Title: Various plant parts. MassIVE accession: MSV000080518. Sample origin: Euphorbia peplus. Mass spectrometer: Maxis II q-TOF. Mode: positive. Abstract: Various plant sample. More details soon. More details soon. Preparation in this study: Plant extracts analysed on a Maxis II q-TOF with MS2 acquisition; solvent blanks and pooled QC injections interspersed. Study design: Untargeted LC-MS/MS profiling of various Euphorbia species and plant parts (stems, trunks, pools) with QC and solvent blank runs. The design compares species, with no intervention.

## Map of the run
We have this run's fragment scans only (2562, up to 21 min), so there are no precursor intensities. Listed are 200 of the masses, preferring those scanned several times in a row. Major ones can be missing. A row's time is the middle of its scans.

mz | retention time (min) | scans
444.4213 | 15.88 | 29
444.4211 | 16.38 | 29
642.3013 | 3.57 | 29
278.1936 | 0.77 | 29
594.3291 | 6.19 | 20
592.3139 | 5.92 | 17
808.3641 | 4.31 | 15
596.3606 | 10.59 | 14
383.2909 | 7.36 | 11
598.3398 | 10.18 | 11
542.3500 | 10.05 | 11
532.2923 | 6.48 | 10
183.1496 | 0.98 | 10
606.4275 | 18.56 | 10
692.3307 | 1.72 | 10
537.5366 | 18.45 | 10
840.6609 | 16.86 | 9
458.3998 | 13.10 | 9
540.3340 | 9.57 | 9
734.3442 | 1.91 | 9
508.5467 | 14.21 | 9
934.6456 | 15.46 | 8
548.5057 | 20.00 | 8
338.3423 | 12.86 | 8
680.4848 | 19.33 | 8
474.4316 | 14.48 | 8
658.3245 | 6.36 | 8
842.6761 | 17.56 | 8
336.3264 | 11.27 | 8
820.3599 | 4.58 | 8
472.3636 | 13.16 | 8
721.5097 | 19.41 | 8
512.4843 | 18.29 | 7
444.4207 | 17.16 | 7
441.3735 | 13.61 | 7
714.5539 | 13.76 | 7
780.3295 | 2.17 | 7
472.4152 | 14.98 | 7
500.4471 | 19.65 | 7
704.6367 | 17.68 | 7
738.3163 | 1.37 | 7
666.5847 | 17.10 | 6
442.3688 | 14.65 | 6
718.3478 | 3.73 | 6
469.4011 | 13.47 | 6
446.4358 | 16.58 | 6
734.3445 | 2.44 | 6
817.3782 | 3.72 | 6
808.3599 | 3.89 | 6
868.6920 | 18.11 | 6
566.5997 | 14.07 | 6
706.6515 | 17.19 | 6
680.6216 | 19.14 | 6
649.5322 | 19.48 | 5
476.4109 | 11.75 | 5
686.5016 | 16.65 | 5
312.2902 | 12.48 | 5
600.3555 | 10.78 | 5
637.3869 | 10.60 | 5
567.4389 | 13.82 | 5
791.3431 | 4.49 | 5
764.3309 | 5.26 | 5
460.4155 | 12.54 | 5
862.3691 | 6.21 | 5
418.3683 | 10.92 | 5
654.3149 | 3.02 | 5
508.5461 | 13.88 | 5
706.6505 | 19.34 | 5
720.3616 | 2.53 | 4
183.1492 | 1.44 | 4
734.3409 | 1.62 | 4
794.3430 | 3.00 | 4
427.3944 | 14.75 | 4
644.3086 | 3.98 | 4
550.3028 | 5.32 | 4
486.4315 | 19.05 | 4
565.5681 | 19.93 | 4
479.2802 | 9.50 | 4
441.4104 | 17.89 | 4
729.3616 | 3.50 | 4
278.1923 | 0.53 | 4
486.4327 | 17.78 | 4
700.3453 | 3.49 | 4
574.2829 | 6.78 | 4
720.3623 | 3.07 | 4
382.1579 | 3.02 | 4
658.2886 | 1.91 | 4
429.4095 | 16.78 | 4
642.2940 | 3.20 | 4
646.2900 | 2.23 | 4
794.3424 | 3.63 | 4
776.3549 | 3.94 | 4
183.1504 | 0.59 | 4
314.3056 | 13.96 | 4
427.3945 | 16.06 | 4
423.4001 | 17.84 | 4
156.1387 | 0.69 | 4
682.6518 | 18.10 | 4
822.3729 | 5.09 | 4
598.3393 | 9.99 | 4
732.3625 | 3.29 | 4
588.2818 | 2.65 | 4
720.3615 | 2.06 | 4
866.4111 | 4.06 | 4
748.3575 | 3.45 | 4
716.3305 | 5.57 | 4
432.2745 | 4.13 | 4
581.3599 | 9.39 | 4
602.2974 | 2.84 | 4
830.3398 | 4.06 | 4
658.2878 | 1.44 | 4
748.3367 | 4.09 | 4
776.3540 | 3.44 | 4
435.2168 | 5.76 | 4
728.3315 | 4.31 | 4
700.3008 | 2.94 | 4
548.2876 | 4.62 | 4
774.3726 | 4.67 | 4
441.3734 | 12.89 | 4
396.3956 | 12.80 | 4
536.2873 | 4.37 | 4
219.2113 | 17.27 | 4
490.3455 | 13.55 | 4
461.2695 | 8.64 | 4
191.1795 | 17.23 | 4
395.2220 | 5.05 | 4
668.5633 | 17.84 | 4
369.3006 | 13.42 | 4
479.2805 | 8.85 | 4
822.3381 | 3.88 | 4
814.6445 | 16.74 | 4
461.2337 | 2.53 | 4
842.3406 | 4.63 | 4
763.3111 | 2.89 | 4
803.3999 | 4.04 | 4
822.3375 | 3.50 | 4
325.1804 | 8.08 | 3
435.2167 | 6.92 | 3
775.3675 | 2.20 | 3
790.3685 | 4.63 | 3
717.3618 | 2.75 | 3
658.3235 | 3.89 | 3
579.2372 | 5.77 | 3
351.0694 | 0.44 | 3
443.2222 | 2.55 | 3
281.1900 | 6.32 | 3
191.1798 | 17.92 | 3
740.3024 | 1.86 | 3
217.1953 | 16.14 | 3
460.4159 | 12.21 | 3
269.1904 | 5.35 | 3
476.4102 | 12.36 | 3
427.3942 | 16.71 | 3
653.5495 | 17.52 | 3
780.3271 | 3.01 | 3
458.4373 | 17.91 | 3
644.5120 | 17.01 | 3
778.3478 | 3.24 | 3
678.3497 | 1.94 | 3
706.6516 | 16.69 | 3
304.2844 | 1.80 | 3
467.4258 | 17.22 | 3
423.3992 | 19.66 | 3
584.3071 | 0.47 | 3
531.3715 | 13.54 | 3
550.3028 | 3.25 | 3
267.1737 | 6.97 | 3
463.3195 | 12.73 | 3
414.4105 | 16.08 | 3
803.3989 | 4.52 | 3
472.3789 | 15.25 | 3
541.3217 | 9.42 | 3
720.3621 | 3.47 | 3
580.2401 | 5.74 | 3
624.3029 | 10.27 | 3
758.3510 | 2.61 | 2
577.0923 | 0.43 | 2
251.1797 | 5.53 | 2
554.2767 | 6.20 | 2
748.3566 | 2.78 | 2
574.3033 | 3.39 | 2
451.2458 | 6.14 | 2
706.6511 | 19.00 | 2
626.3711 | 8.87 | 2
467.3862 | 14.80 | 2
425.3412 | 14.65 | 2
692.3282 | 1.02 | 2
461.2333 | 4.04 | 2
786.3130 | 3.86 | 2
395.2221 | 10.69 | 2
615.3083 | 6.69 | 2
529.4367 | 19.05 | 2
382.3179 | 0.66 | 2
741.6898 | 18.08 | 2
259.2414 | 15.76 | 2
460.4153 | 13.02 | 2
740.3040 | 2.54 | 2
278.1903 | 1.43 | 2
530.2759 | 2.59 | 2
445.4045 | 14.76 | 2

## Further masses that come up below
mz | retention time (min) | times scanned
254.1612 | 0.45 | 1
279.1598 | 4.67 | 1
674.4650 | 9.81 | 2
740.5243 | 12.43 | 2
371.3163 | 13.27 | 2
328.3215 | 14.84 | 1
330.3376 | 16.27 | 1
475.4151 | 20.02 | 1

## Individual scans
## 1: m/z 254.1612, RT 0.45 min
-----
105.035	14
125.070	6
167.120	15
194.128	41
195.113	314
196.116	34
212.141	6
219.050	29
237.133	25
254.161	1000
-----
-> Tentatively Verpacamide A, NC(N)=NCCCC1NC(=O)C2CCCN2C1=O or a related isomer (C11H19N5O2, [M+H]+).
Peak assignments:
m/z 254.161 precursor
m/z 237.133 C11H17N4O2+ (NH3 lost)
m/z 195.113 C10H15N2O2+ (CH5N3 lost)
m/z 194.128 C10H16N3O+ (CH4N2O lost)
m/z 105.035 C7H5O+

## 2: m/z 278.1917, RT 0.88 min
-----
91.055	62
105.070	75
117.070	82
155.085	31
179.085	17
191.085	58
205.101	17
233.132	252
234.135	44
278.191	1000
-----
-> Putatively Amitriptyline (C20H23N, [M+H]+): CN(C)CCC=C1c2ccccc2CCc2ccccc21.
Peak assignments:
m/z 278.191 precursor
m/z 233.132 C18H17+ (C2H7N lost)
m/z 205.101 C16H13+ (piece *C=C1c2ccccc2CCc2ccccc21)
m/z 191.085 C15H11+ (C5H13N lost)
m/z 179.085 C14H11+ (C6H13N lost)
m/z 155.085 C12H11+
m/z 117.070 C9H9+
m/z 105.070 C8H9+
m/z 91.055 C7H7+ benzyl/tropylium

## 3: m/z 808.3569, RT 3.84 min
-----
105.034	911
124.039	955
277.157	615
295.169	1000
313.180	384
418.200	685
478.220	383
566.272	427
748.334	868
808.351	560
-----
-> Tentatively Jatrophane 3, C=C1C(OC(=O)C(C)C)C(O)C(OC(=O)c2cccnc2)C(C)(C)C=CC(C)C(OC(C)=O)C2(O)CC(C)(OC(C)=O)C(OC(=O)c3ccccc3)C2C1OC(C)=O or a related isomer (C43H53NO14, [M+H]+).
Peak assignments:
m/z 808.351 precursor
m/z 748.334 C41H50NO12+ (C2H4O2 lost)
m/z 478.220 C28H32NO6+
m/z 418.200 C26H28NO4+
m/z 313.180 C20H25O3+
m/z 295.169 C20H23O2+
m/z 277.157 C20H21O+
m/z 124.039 C6H6NO2+
m/z 105.034 C7H5O+

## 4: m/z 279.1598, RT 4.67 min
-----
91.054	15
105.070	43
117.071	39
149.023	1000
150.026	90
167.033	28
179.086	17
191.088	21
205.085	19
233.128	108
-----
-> Tentatively Dibutyl phthalate, CCCCOC(=O)c1ccccc1C(=O)OCCCC or a related isomer (C16H22O4, [M+H]+). Class: Benzene and substituted derivatives.
Peak assignments:
m/z 149.023 C8H5O3+
m/z 105.070 C8H9+

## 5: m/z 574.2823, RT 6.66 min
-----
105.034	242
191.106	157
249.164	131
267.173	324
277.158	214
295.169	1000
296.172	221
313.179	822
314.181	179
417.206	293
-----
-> Tentatively Ingenol 3,20-dibenzoate, CC1=CC23C(=O)C(C=C(COC(=O)c4ccccc4)C(O)C2(O)C1OC(=O)c1ccccc1)C1C(CC3C)C1(C)C or a related isomer (C34H36O7, [M+NH4]+).
Peak assignments:
m/z 417.206 C27H29O4+
m/z 313.179 C20H25O3+
m/z 295.169 C20H23O2+
m/z 277.158 C20H21O+
m/z 267.173 C19H23O+
m/z 249.164 C19H21+
m/z 191.106 C12H15O2+
m/z 105.034 C7H5O+

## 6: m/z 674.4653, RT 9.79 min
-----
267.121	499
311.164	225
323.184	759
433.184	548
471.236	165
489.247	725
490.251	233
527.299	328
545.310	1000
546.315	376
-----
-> Tentatively CC(C)(C)c1cc(CCC(=O)OCC(CO)(CO)COC(=O)CCc2cc(C(C)(C)C)c(O)c(C(C)(C)C)c2)cc(C(C)(C)C)c1O or a related isomer (C39H60O8, [M+NH4]+). Class: Benzene and substituted derivatives.
Peak assignments:
m/z 545.310 C31H45O8+
m/z 489.247 C27H37O8+
m/z 433.184 C23H29O8+
m/z 323.184 C18H27O5+
m/z 311.164 C20H23O3+
m/z 267.121 C14H19O5+
Ranked candidates for C39H60O8 [M+NH4]+:
CC(C)(C)c1cc(CCC(=O)OCC(CO)(CO)COC(=O)CCc2cc(C(C)(C)C)c(O)c(C(C)(C)C)c2)cc(C(C)(C)C)c1O, p=0.42
none of these, p=0.58

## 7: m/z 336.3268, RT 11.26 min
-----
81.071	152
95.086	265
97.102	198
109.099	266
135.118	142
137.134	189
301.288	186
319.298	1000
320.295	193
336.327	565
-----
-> Tentatively the lipid FA 22:2 amide (C22H41NO, [M+H]+).
Peak assignments:
m/z 336.327 precursor
m/z 320.295 C21H38NO+ (CH4 lost)
m/z 319.298 C22H39O+ (NH3 lost)
m/z 301.288 C22H37+ (H2O + NH3 lost)
m/z 137.134 C10H17+
m/z 135.118 C10H15+
m/z 109.099 C8H13+
m/z 97.102 C7H13+
m/z 95.086 C7H11+
m/z 81.071 C6H9+

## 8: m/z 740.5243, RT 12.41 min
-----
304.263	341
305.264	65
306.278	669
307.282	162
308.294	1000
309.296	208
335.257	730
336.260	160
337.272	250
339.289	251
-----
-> Tentatively CCC=CCC=CCC=CCCCCCCCC(=O)OCC(O)COP(=O)(O)OCCNC(=O)CCCCCCCC=CCCCCCCCC or a related isomer (C41H74NO8P, [M+H]+). Class: Glycerophospholipids.
Peak assignments:
m/z 339.289 C21H39O3+
m/z 337.272 C21H37O3+
m/z 335.257 C21H35O3+
m/z 308.294 C20H38NO+
m/z 306.278 C20H36NO+
m/z 304.263 C20H34NO+
Ranked candidates for C41H74NO8P [M+H]+:
CCC=CCC=CCC=CCCCCCCCC(=O)OCC(O)COP(=O)(O)OCCNC(=O)CCCCCCCC=CCCCCCCCC, p=0.40
none of these, p=0.60

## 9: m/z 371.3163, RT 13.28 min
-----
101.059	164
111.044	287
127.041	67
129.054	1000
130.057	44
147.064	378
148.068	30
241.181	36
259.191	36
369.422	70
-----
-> Formula C22H42O4, ion [M+H]+. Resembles Di(2-ethylhexyl) adipate (CCCCC(CC)COC(=O)CCCCC(=O)OCC(CC)CCCC) but not peak for peak; possibly an isomer.
Peak assignments:
m/z 259.191 C14H27O4+
m/z 241.181 C14H25O3+
m/z 147.064 C6H11O4+
m/z 129.054 C6H9O3+
m/z 111.044 C6H7O2+
m/z 101.059 C5H9O2+

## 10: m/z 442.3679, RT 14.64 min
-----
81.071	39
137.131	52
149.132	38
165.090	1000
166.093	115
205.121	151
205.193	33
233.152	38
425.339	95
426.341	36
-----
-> Tentatively alpha-Tocotrienol, CC(C)=CCCC(C)=CCCC(C)=CCCC1(C)CCc2c(C)c(O)c(C)c(C)c2O1 or a related isomer (C29H44O2, [M+NH4]+).
Peak assignments:
m/z 425.339 C29H45O2+ (NH3 lost)
m/z 205.121 C13H17O2+
m/z 165.090 C10H13O2+
m/z 137.131 C10H17+
Ranked candidates for C29H44O2 [M+NH4]+:
alpha-Tocotrienol, CC(C)=CCCC(C)=CCCC(C)=CCCC1(C)CCc2c(C)c(O)c(C)c(C)c2O1, p=0.48
COc1cc2c(c(C)c1C)OC(C)(CCC=C(C)CCC=C(C)CCC=C(C)C)CC2, p=0.03
none of these, p=0.49

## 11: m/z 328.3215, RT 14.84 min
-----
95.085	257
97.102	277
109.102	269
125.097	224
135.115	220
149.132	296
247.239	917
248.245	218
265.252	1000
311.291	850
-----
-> Tentatively the lipid FA 18:1 ethyl ester (C20H38O2, [M+NH4]+).
Peak assignments:
m/z 311.291 C20H39O2+ (NH3 lost)
m/z 265.252 C18H33O+
m/z 247.239 C18H31+
m/z 149.132 C11H17+
m/z 135.115 C10H15+
m/z 125.097 C8H13O+
m/z 109.102 C8H13+
m/z 97.102 C7H13+
m/z 95.085 C7H11+

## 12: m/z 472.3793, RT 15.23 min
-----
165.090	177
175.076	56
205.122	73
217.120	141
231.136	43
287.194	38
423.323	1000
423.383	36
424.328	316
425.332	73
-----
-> Tentatively COCc1c(O)c(C)c(C)c2c1CCC(C)(CCC=C(C)CCC=C(C)CCC=C(C)C)O2 or a related isomer (C30H46O3, [M+NH4]+).
Peak assignments:
m/z 423.323 C29H43O2+
m/z 231.136 C15H19O2+
m/z 217.120 C14H17O2+
m/z 205.122 C13H17O2+
m/z 175.076 C11H11O2+
m/z 165.090 C10H13O2+
Ranked candidates for C30H46O3 [M+NH4]+:
COCc1c(O)c(C)c(C)c2c1CCC(C)(CCC=C(C)CCC=C(C)CCC=C(C)C)O2, p=0.15
none of these, p=0.85

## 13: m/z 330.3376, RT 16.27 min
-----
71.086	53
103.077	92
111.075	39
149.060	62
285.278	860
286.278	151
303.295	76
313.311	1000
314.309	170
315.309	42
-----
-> Tentatively the lipid FA 18:0 ethyl ester (C20H40O2, [M+NH4]+).
Peak assignments:
m/z 313.311 C20H41O2+ (NH3 lost)
m/z 285.278 C18H37O2+ (C2H7N lost)
m/z 71.086 C5H11+

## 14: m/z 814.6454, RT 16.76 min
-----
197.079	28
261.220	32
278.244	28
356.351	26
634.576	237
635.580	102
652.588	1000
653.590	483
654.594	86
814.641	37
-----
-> Tentatively the lipid HexCer 40:2;O4 (C46H87NO10, [M+H]+).
Peak assignments:
m/z 814.641 precursor
m/z 652.588 C40H78NO5+
m/z 634.576 C40H76NO4+

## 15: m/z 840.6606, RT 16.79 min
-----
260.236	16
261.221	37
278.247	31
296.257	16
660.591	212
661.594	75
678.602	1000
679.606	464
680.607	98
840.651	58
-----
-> Probably HexCer 42:3;O4, C48H89NO10, as [M+H]+.
Peak assignments:
m/z 840.651 precursor
m/z 678.602 C42H80NO5+
m/z 660.591 C42H78NO4+

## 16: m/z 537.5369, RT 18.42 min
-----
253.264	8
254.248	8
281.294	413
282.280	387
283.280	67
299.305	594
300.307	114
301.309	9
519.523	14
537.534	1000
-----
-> Tentatively N-[2-(hexadecanoylamino)ethyl]hexadecanamide, CCCCCCCCCCCCCCCC(=O)NCCNC(=O)CCCCCCCCCCCCCCC or a related isomer (C34H68N2O2, [M+H]+). Class: Fatty Acyls.
Peak assignments:
m/z 537.534 precursor
m/z 299.305 C18H39N2O+
m/z 282.280 C18H36NO+
m/z 281.294 C18H37N2+

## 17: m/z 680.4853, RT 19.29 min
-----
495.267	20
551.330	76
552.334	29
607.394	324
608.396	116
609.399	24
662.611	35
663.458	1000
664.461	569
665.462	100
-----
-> [M+NH4]+ of C42H63O4P; best candidate, uncertain: Tris(2,4-di-tert-butylphenyl)phosphate, CC(C)(C)c1ccc(OP(=O)(Oc2ccc(C(C)(C)C)cc2C(C)(C)C)Oc2ccc(C(C)(C)C)cc2C(C)(C)C)c(C(C)(C)C)c1.
Peak assignments:
m/z 663.458 C42H64O4P+ (NH3 lost)
m/z 607.394 C38H56O4P+ (C4H11N lost)
m/z 551.330 C34H48O4P+
Ranked candidates for C42H63O4P [M+NH4]+:
Tris(2,4-di-tert-butylphenyl)phosphate, CC(C)(C)c1ccc(OP(=O)(Oc2ccc(C(C)(C)C)cc2C(C)(C)C)Oc2ccc(C(C)(C)C)cc2C(C)(C)C)c(C(C)(C)C)c1, p=0.67
none of these, p=0.33

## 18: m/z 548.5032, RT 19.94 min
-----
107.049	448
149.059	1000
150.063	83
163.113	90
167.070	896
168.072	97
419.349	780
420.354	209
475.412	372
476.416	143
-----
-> [M+NH4]+ of C35H62O3; probably Irganox 1076, CCCCCCCCCCCCCCCCCCOC(=O)CCc1cc(C(C)(C)C)c(O)c(C(C)(C)C)c1 or a near isomer. Class: Fatty Acyls.
Peak assignments:
m/z 475.412 C31H55O3+ (C4H11N lost)
m/z 419.349 C27H47O3+
m/z 167.070 C9H11O3+
m/z 163.113 C11H15O+
m/z 149.059 C9H9O2+
m/z 107.049 C7H7O+

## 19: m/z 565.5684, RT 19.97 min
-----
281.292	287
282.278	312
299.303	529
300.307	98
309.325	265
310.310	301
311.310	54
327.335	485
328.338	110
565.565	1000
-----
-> [M+H]+ of C36H72N2O2; probably N-[2-(hexadecanoylamino)ethyl]octadecanamide, CCCCCCCCCCCCCCCCCC(=O)NCCNC(=O)CCCCCCCCCCCCCCC or a near isomer.
Peak assignments:
m/z 565.565 precursor
m/z 327.335 C20H43N2O+
m/z 310.310 C20H40NO+
m/z 309.325 C20H41N2+
m/z 299.303 C18H39N2O+
m/z 282.278 C18H36NO+
m/z 281.292 C18H37N2+

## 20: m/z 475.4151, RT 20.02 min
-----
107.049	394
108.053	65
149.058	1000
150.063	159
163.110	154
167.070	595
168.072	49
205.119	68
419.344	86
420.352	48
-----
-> Tentatively octadecyl 3-(3-tert-butyl-4-hydroxyphenyl)propanoate, CCCCCCCCCCCCCCCCCCOC(=O)CCc1ccc(O)c(C(C)(C)C)c1 or a related isomer (C31H54O3, [M+H]+). This scan alone may not settle the call.
Peak assignments:
m/z 167.070 C9H11O3+
m/z 163.110 C11H15O+
m/z 149.058 C9H9O2+
m/z 107.049 C7H7O+

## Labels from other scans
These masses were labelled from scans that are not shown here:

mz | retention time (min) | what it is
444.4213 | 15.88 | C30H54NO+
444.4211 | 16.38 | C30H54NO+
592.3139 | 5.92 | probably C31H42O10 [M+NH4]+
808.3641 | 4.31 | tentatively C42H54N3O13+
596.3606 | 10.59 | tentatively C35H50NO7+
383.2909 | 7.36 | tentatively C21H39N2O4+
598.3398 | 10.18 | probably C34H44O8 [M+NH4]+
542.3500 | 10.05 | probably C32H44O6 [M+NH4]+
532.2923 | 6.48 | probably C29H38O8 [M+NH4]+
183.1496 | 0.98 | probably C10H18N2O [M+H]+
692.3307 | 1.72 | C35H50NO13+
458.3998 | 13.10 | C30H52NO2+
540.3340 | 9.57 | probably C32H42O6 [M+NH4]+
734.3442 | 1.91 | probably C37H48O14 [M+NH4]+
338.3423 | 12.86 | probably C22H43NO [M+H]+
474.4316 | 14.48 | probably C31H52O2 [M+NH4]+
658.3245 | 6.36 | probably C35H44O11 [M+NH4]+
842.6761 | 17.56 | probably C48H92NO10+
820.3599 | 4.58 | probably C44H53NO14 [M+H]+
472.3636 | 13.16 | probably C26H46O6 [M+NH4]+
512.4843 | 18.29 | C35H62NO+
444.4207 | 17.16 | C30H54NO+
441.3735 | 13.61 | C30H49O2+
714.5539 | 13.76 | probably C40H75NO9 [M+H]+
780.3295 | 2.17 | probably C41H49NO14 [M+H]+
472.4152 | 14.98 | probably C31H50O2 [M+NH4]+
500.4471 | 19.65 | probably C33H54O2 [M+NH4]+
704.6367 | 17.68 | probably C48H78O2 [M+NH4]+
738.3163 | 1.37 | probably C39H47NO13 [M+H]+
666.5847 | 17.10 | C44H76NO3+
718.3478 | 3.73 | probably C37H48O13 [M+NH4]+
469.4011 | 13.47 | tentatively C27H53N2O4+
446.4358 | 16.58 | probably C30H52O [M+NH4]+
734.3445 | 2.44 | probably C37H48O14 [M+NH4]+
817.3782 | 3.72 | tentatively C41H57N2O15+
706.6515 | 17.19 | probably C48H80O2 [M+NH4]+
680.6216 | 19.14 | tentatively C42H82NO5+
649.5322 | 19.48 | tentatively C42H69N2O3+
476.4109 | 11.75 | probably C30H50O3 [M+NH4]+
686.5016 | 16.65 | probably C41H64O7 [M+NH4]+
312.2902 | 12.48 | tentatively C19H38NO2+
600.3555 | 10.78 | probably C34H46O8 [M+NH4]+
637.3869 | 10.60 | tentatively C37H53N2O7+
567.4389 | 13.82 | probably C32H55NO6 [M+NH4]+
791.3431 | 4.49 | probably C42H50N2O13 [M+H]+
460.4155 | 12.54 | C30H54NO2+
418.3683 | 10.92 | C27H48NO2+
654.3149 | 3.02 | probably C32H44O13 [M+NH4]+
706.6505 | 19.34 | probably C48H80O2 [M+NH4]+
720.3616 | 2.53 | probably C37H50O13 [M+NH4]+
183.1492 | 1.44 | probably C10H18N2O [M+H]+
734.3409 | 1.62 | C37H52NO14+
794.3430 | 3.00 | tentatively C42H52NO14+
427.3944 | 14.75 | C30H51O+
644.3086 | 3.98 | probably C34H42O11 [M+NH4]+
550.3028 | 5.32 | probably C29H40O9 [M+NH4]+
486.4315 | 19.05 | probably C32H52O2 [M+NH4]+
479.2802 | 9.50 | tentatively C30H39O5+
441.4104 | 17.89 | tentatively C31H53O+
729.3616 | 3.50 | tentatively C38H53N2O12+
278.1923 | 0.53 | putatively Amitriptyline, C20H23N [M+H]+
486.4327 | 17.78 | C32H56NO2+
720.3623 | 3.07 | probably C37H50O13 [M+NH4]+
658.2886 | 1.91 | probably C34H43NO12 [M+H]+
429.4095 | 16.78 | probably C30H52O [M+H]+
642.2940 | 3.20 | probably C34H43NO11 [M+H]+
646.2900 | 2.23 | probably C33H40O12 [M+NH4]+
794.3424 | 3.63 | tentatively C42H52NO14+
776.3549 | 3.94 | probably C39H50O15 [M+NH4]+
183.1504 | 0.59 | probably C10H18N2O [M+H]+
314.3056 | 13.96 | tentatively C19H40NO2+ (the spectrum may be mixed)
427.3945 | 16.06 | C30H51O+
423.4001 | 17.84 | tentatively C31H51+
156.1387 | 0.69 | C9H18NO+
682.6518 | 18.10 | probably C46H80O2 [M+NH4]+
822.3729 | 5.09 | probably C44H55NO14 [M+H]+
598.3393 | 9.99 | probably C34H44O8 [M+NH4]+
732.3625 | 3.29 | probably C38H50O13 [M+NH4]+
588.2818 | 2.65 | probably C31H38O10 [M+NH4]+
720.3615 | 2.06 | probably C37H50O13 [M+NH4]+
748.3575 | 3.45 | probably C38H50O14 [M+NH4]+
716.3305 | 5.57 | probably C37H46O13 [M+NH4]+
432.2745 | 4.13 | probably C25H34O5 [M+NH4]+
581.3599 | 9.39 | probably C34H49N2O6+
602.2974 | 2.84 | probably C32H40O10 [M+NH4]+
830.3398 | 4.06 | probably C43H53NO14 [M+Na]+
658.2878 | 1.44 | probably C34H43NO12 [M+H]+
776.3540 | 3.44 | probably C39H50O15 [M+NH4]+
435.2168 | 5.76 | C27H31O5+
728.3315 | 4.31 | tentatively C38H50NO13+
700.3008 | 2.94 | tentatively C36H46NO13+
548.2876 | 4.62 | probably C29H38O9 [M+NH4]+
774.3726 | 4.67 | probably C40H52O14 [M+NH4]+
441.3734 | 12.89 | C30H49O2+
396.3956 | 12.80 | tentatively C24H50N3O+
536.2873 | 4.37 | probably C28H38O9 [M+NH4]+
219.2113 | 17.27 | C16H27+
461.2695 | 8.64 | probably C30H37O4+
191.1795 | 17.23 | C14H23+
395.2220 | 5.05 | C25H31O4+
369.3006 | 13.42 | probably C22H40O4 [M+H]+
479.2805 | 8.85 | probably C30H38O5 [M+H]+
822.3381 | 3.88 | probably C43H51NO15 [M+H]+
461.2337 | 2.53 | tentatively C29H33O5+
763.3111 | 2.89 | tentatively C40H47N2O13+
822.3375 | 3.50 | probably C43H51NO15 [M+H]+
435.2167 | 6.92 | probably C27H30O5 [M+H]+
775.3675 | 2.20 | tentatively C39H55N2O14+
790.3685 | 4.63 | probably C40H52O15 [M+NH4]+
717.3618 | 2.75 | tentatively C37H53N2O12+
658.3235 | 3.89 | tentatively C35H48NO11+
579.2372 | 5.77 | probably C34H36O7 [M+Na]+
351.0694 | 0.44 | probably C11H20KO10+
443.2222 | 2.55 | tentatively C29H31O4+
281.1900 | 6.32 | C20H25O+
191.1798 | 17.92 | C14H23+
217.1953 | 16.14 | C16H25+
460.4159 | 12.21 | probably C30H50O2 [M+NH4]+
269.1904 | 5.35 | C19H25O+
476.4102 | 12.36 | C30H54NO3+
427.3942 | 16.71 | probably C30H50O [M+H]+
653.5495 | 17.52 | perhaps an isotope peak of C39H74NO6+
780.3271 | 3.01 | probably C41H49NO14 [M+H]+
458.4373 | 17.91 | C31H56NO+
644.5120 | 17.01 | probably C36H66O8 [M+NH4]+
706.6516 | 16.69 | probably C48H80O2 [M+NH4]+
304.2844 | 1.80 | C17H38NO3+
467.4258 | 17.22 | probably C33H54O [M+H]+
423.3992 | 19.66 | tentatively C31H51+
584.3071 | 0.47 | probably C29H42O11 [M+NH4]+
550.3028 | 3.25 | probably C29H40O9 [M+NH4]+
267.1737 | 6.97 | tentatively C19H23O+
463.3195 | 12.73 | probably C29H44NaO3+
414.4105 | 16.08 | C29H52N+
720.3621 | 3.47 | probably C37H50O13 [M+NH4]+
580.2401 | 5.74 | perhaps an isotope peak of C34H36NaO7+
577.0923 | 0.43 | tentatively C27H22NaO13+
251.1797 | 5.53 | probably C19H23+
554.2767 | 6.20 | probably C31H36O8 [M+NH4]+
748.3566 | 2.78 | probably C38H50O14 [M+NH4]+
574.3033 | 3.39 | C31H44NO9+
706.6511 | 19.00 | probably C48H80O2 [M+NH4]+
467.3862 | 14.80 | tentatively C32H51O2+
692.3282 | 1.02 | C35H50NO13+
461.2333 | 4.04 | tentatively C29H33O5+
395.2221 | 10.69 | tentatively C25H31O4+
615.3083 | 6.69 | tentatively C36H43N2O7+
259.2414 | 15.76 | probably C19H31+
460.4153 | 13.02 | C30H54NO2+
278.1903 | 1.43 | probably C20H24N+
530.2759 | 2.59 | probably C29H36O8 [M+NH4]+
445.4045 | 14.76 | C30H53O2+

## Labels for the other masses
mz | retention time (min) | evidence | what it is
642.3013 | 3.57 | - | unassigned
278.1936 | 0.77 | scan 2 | putatively Amitriptyline, C20H23N [M+H]+
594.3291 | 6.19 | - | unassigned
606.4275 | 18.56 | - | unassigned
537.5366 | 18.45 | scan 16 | tentatively N-[2-(hexadecanoylamino)ethyl]hexadecanamide or an isomer, C34H68N2O2 [M+H]+, usually a lab contaminant
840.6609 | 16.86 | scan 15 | likely HexCer 42:3;O4, C48H89NO10 [M+H]+
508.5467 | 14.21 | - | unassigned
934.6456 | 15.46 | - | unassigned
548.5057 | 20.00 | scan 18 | likely Irganox 1076 or an isomer, C35H62O3 [M+NH4]+, usually a lab contaminant
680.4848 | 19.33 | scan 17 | tentatively Tris(2,4-di-tert-butylphenyl)phosphate, C42H63O4P [M+NH4]+, usually a lab contaminant
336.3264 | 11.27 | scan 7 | tentatively FA 22:2 amide, C22H41NO [M+H]+, usually a lab contaminant
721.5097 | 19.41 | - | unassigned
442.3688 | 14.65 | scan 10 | tentatively alpha-Tocotrienol or an isomer, C29H44O2 [M+NH4]+
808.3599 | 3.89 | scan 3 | tentatively Jatrophane 3 or an isomer, C43H53NO14 [M+H]+
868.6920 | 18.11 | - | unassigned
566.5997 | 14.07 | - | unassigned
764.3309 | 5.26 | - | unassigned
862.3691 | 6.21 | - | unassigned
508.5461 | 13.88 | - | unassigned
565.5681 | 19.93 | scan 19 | likely N-[2-(hexadecanoylamino)ethyl]octadecanamide or an isomer, C36H72N2O2 [M+H]+, usually a lab contaminant
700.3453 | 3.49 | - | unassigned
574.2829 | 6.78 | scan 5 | tentatively Ingenol 3,20-dibenzoate or an isomer, C34H36O7 [M+NH4]+
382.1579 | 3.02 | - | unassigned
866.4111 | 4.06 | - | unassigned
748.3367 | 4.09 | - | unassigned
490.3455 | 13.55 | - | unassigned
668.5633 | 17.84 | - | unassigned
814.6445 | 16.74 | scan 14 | tentatively HexCer 40:2;O4, C46H87NO10 [M+H]+
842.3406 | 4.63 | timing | probably [M+Na]+ of the molecule that gives 820.3599 (C44H53NO14)
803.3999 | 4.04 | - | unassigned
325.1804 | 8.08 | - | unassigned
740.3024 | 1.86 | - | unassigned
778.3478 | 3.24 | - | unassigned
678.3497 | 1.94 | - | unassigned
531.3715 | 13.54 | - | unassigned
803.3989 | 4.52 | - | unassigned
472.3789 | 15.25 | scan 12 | tentatively COCc1c(O)c(C)c(C)c2c1CCC(C)(CCC=C(C)CCC=C(C)CCC=C(C)C)O2 or an isomer, C30H46O3 [M+NH4]+
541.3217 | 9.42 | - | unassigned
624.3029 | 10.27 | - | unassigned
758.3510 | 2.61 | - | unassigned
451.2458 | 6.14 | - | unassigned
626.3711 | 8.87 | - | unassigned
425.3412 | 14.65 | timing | probably [M+H]+ of the molecule that gives 442.3688 (tentatively alpha-Tocotrienol or an isomer)
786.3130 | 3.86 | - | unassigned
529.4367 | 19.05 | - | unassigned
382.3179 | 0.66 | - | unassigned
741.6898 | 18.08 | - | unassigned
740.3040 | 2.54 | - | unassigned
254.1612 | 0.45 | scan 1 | tentatively Verpacamide A or an isomer, C11H19N5O2 [M+H]+
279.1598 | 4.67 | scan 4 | tentatively Dibutyl phthalate or an isomer, C16H22O4 [M+H]+, usually a lab contaminant
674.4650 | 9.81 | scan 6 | tentatively CC(C)(C)c1cc(CCC(=O)OCC(CO)(CO)COC(=O)CCc2cc(C(C)(C)C)c(O)c(C(C)(C)C)c2)cc(C(C)(C)C)c1O or an isomer, C39H60O8 [M+NH4]+, usually a lab contaminant
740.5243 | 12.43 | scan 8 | tentatively CCC=CCC=CCC=CCCCCCCCC(=O)OCC(O)COP(=O)(O)OCCNC(=O)CCCCCCCC=CCCCCCCCC or an isomer, C41H74NO8P [M+H]+
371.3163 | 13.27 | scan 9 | tentatively Di(2-ethylhexyl) adipate or an isomer, C22H42O4 [M+H]+, usually a lab contaminant
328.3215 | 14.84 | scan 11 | tentatively FA 18:1 ethyl ester, C20H38O2 [M+NH4]+
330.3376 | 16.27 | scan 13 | tentatively FA 18:0 ethyl ester, C20H40O2 [M+NH4]+
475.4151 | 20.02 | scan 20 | tentatively octadecyl 3-(3-tert-butyl-4-hydroxyphenyl)propanoate or an isomer, C31H54O3 [M+H]+, usually a lab contaminant

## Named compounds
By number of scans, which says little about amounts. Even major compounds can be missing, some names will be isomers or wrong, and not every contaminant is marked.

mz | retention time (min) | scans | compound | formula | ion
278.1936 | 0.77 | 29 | putatively Amitriptyline | C20H23N | [M+H]+
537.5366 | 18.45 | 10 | tentatively N-[2-(hexadecanoylamino)ethyl]hexadecanamide or an isomer, usually a lab contaminant | C34H68N2O2 | [M+H]+
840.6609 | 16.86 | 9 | likely HexCer 42:3;O4 | C48H89NO10 | [M+H]+
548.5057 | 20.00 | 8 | likely Irganox 1076 or an isomer, usually a lab contaminant | C35H62O3 | [M+NH4]+
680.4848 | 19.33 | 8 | tentatively Tris(2,4-di-tert-butylphenyl)phosphate, usually a lab contaminant | C42H63O4P | [M+NH4]+
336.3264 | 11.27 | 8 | tentatively FA 22:2 amide, usually a lab contaminant | C22H41NO | [M+H]+
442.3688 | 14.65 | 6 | tentatively alpha-Tocotrienol or an isomer | C29H44O2 | [M+NH4]+
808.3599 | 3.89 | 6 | tentatively Jatrophane 3 or an isomer | C43H53NO14 | [M+H]+
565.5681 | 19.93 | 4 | likely N-[2-(hexadecanoylamino)ethyl]octadecanamide or an isomer, usually a lab contaminant | C36H72N2O2 | [M+H]+
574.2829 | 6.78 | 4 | tentatively Ingenol 3,20-dibenzoate or an isomer | C34H36O7 | [M+NH4]+
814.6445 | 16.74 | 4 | tentatively HexCer 40:2;O4 | C46H87NO10 | [M+H]+
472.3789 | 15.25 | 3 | tentatively COCc1c(O)c(C)c(C)c2c1CCC(C)(CCC=C(C)CCC=C(C)CCC=C(C)C)O2 or an isomer | C30H46O3 | [M+NH4]+
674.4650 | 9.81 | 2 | tentatively CC(C)(C)c1cc(CCC(=O)OCC(CO)(CO)COC(=O)CCc2cc(C(C)(C)C)c(O)c(C(C)(C)C)c2)cc(C(C)(C)C)c1O or an isomer, usually a lab contaminant | C39H60O8 | [M+NH4]+
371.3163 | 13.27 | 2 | tentatively Di(2-ethylhexyl) adipate or an isomer, usually a lab contaminant | C22H42O4 | [M+H]+
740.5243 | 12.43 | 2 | tentatively CCC=CCC=CCC=CCCCCCCCC(=O)OCC(O)COP(=O)(O)OCCNC(=O)CCCCCCCC=CCCCCCCCC or an isomer | C41H74NO8P | [M+H]+
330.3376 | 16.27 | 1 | tentatively FA 18:0 ethyl ester | C20H40O2 | [M+NH4]+
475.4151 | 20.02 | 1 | tentatively octadecyl 3-(3-tert-butyl-4-hydroxyphenyl)propanoate or an isomer, usually a lab contaminant | C31H54O3 | [M+H]+
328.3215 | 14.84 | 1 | tentatively FA 18:1 ethyl ester | C20H38O2 | [M+NH4]+
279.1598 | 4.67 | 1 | tentatively Dibutyl phthalate or an isomer, usually a lab contaminant | C16H22O4 | [M+H]+
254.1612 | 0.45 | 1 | tentatively Verpacamide A or an isomer | C11H19N5O2 | [M+H]+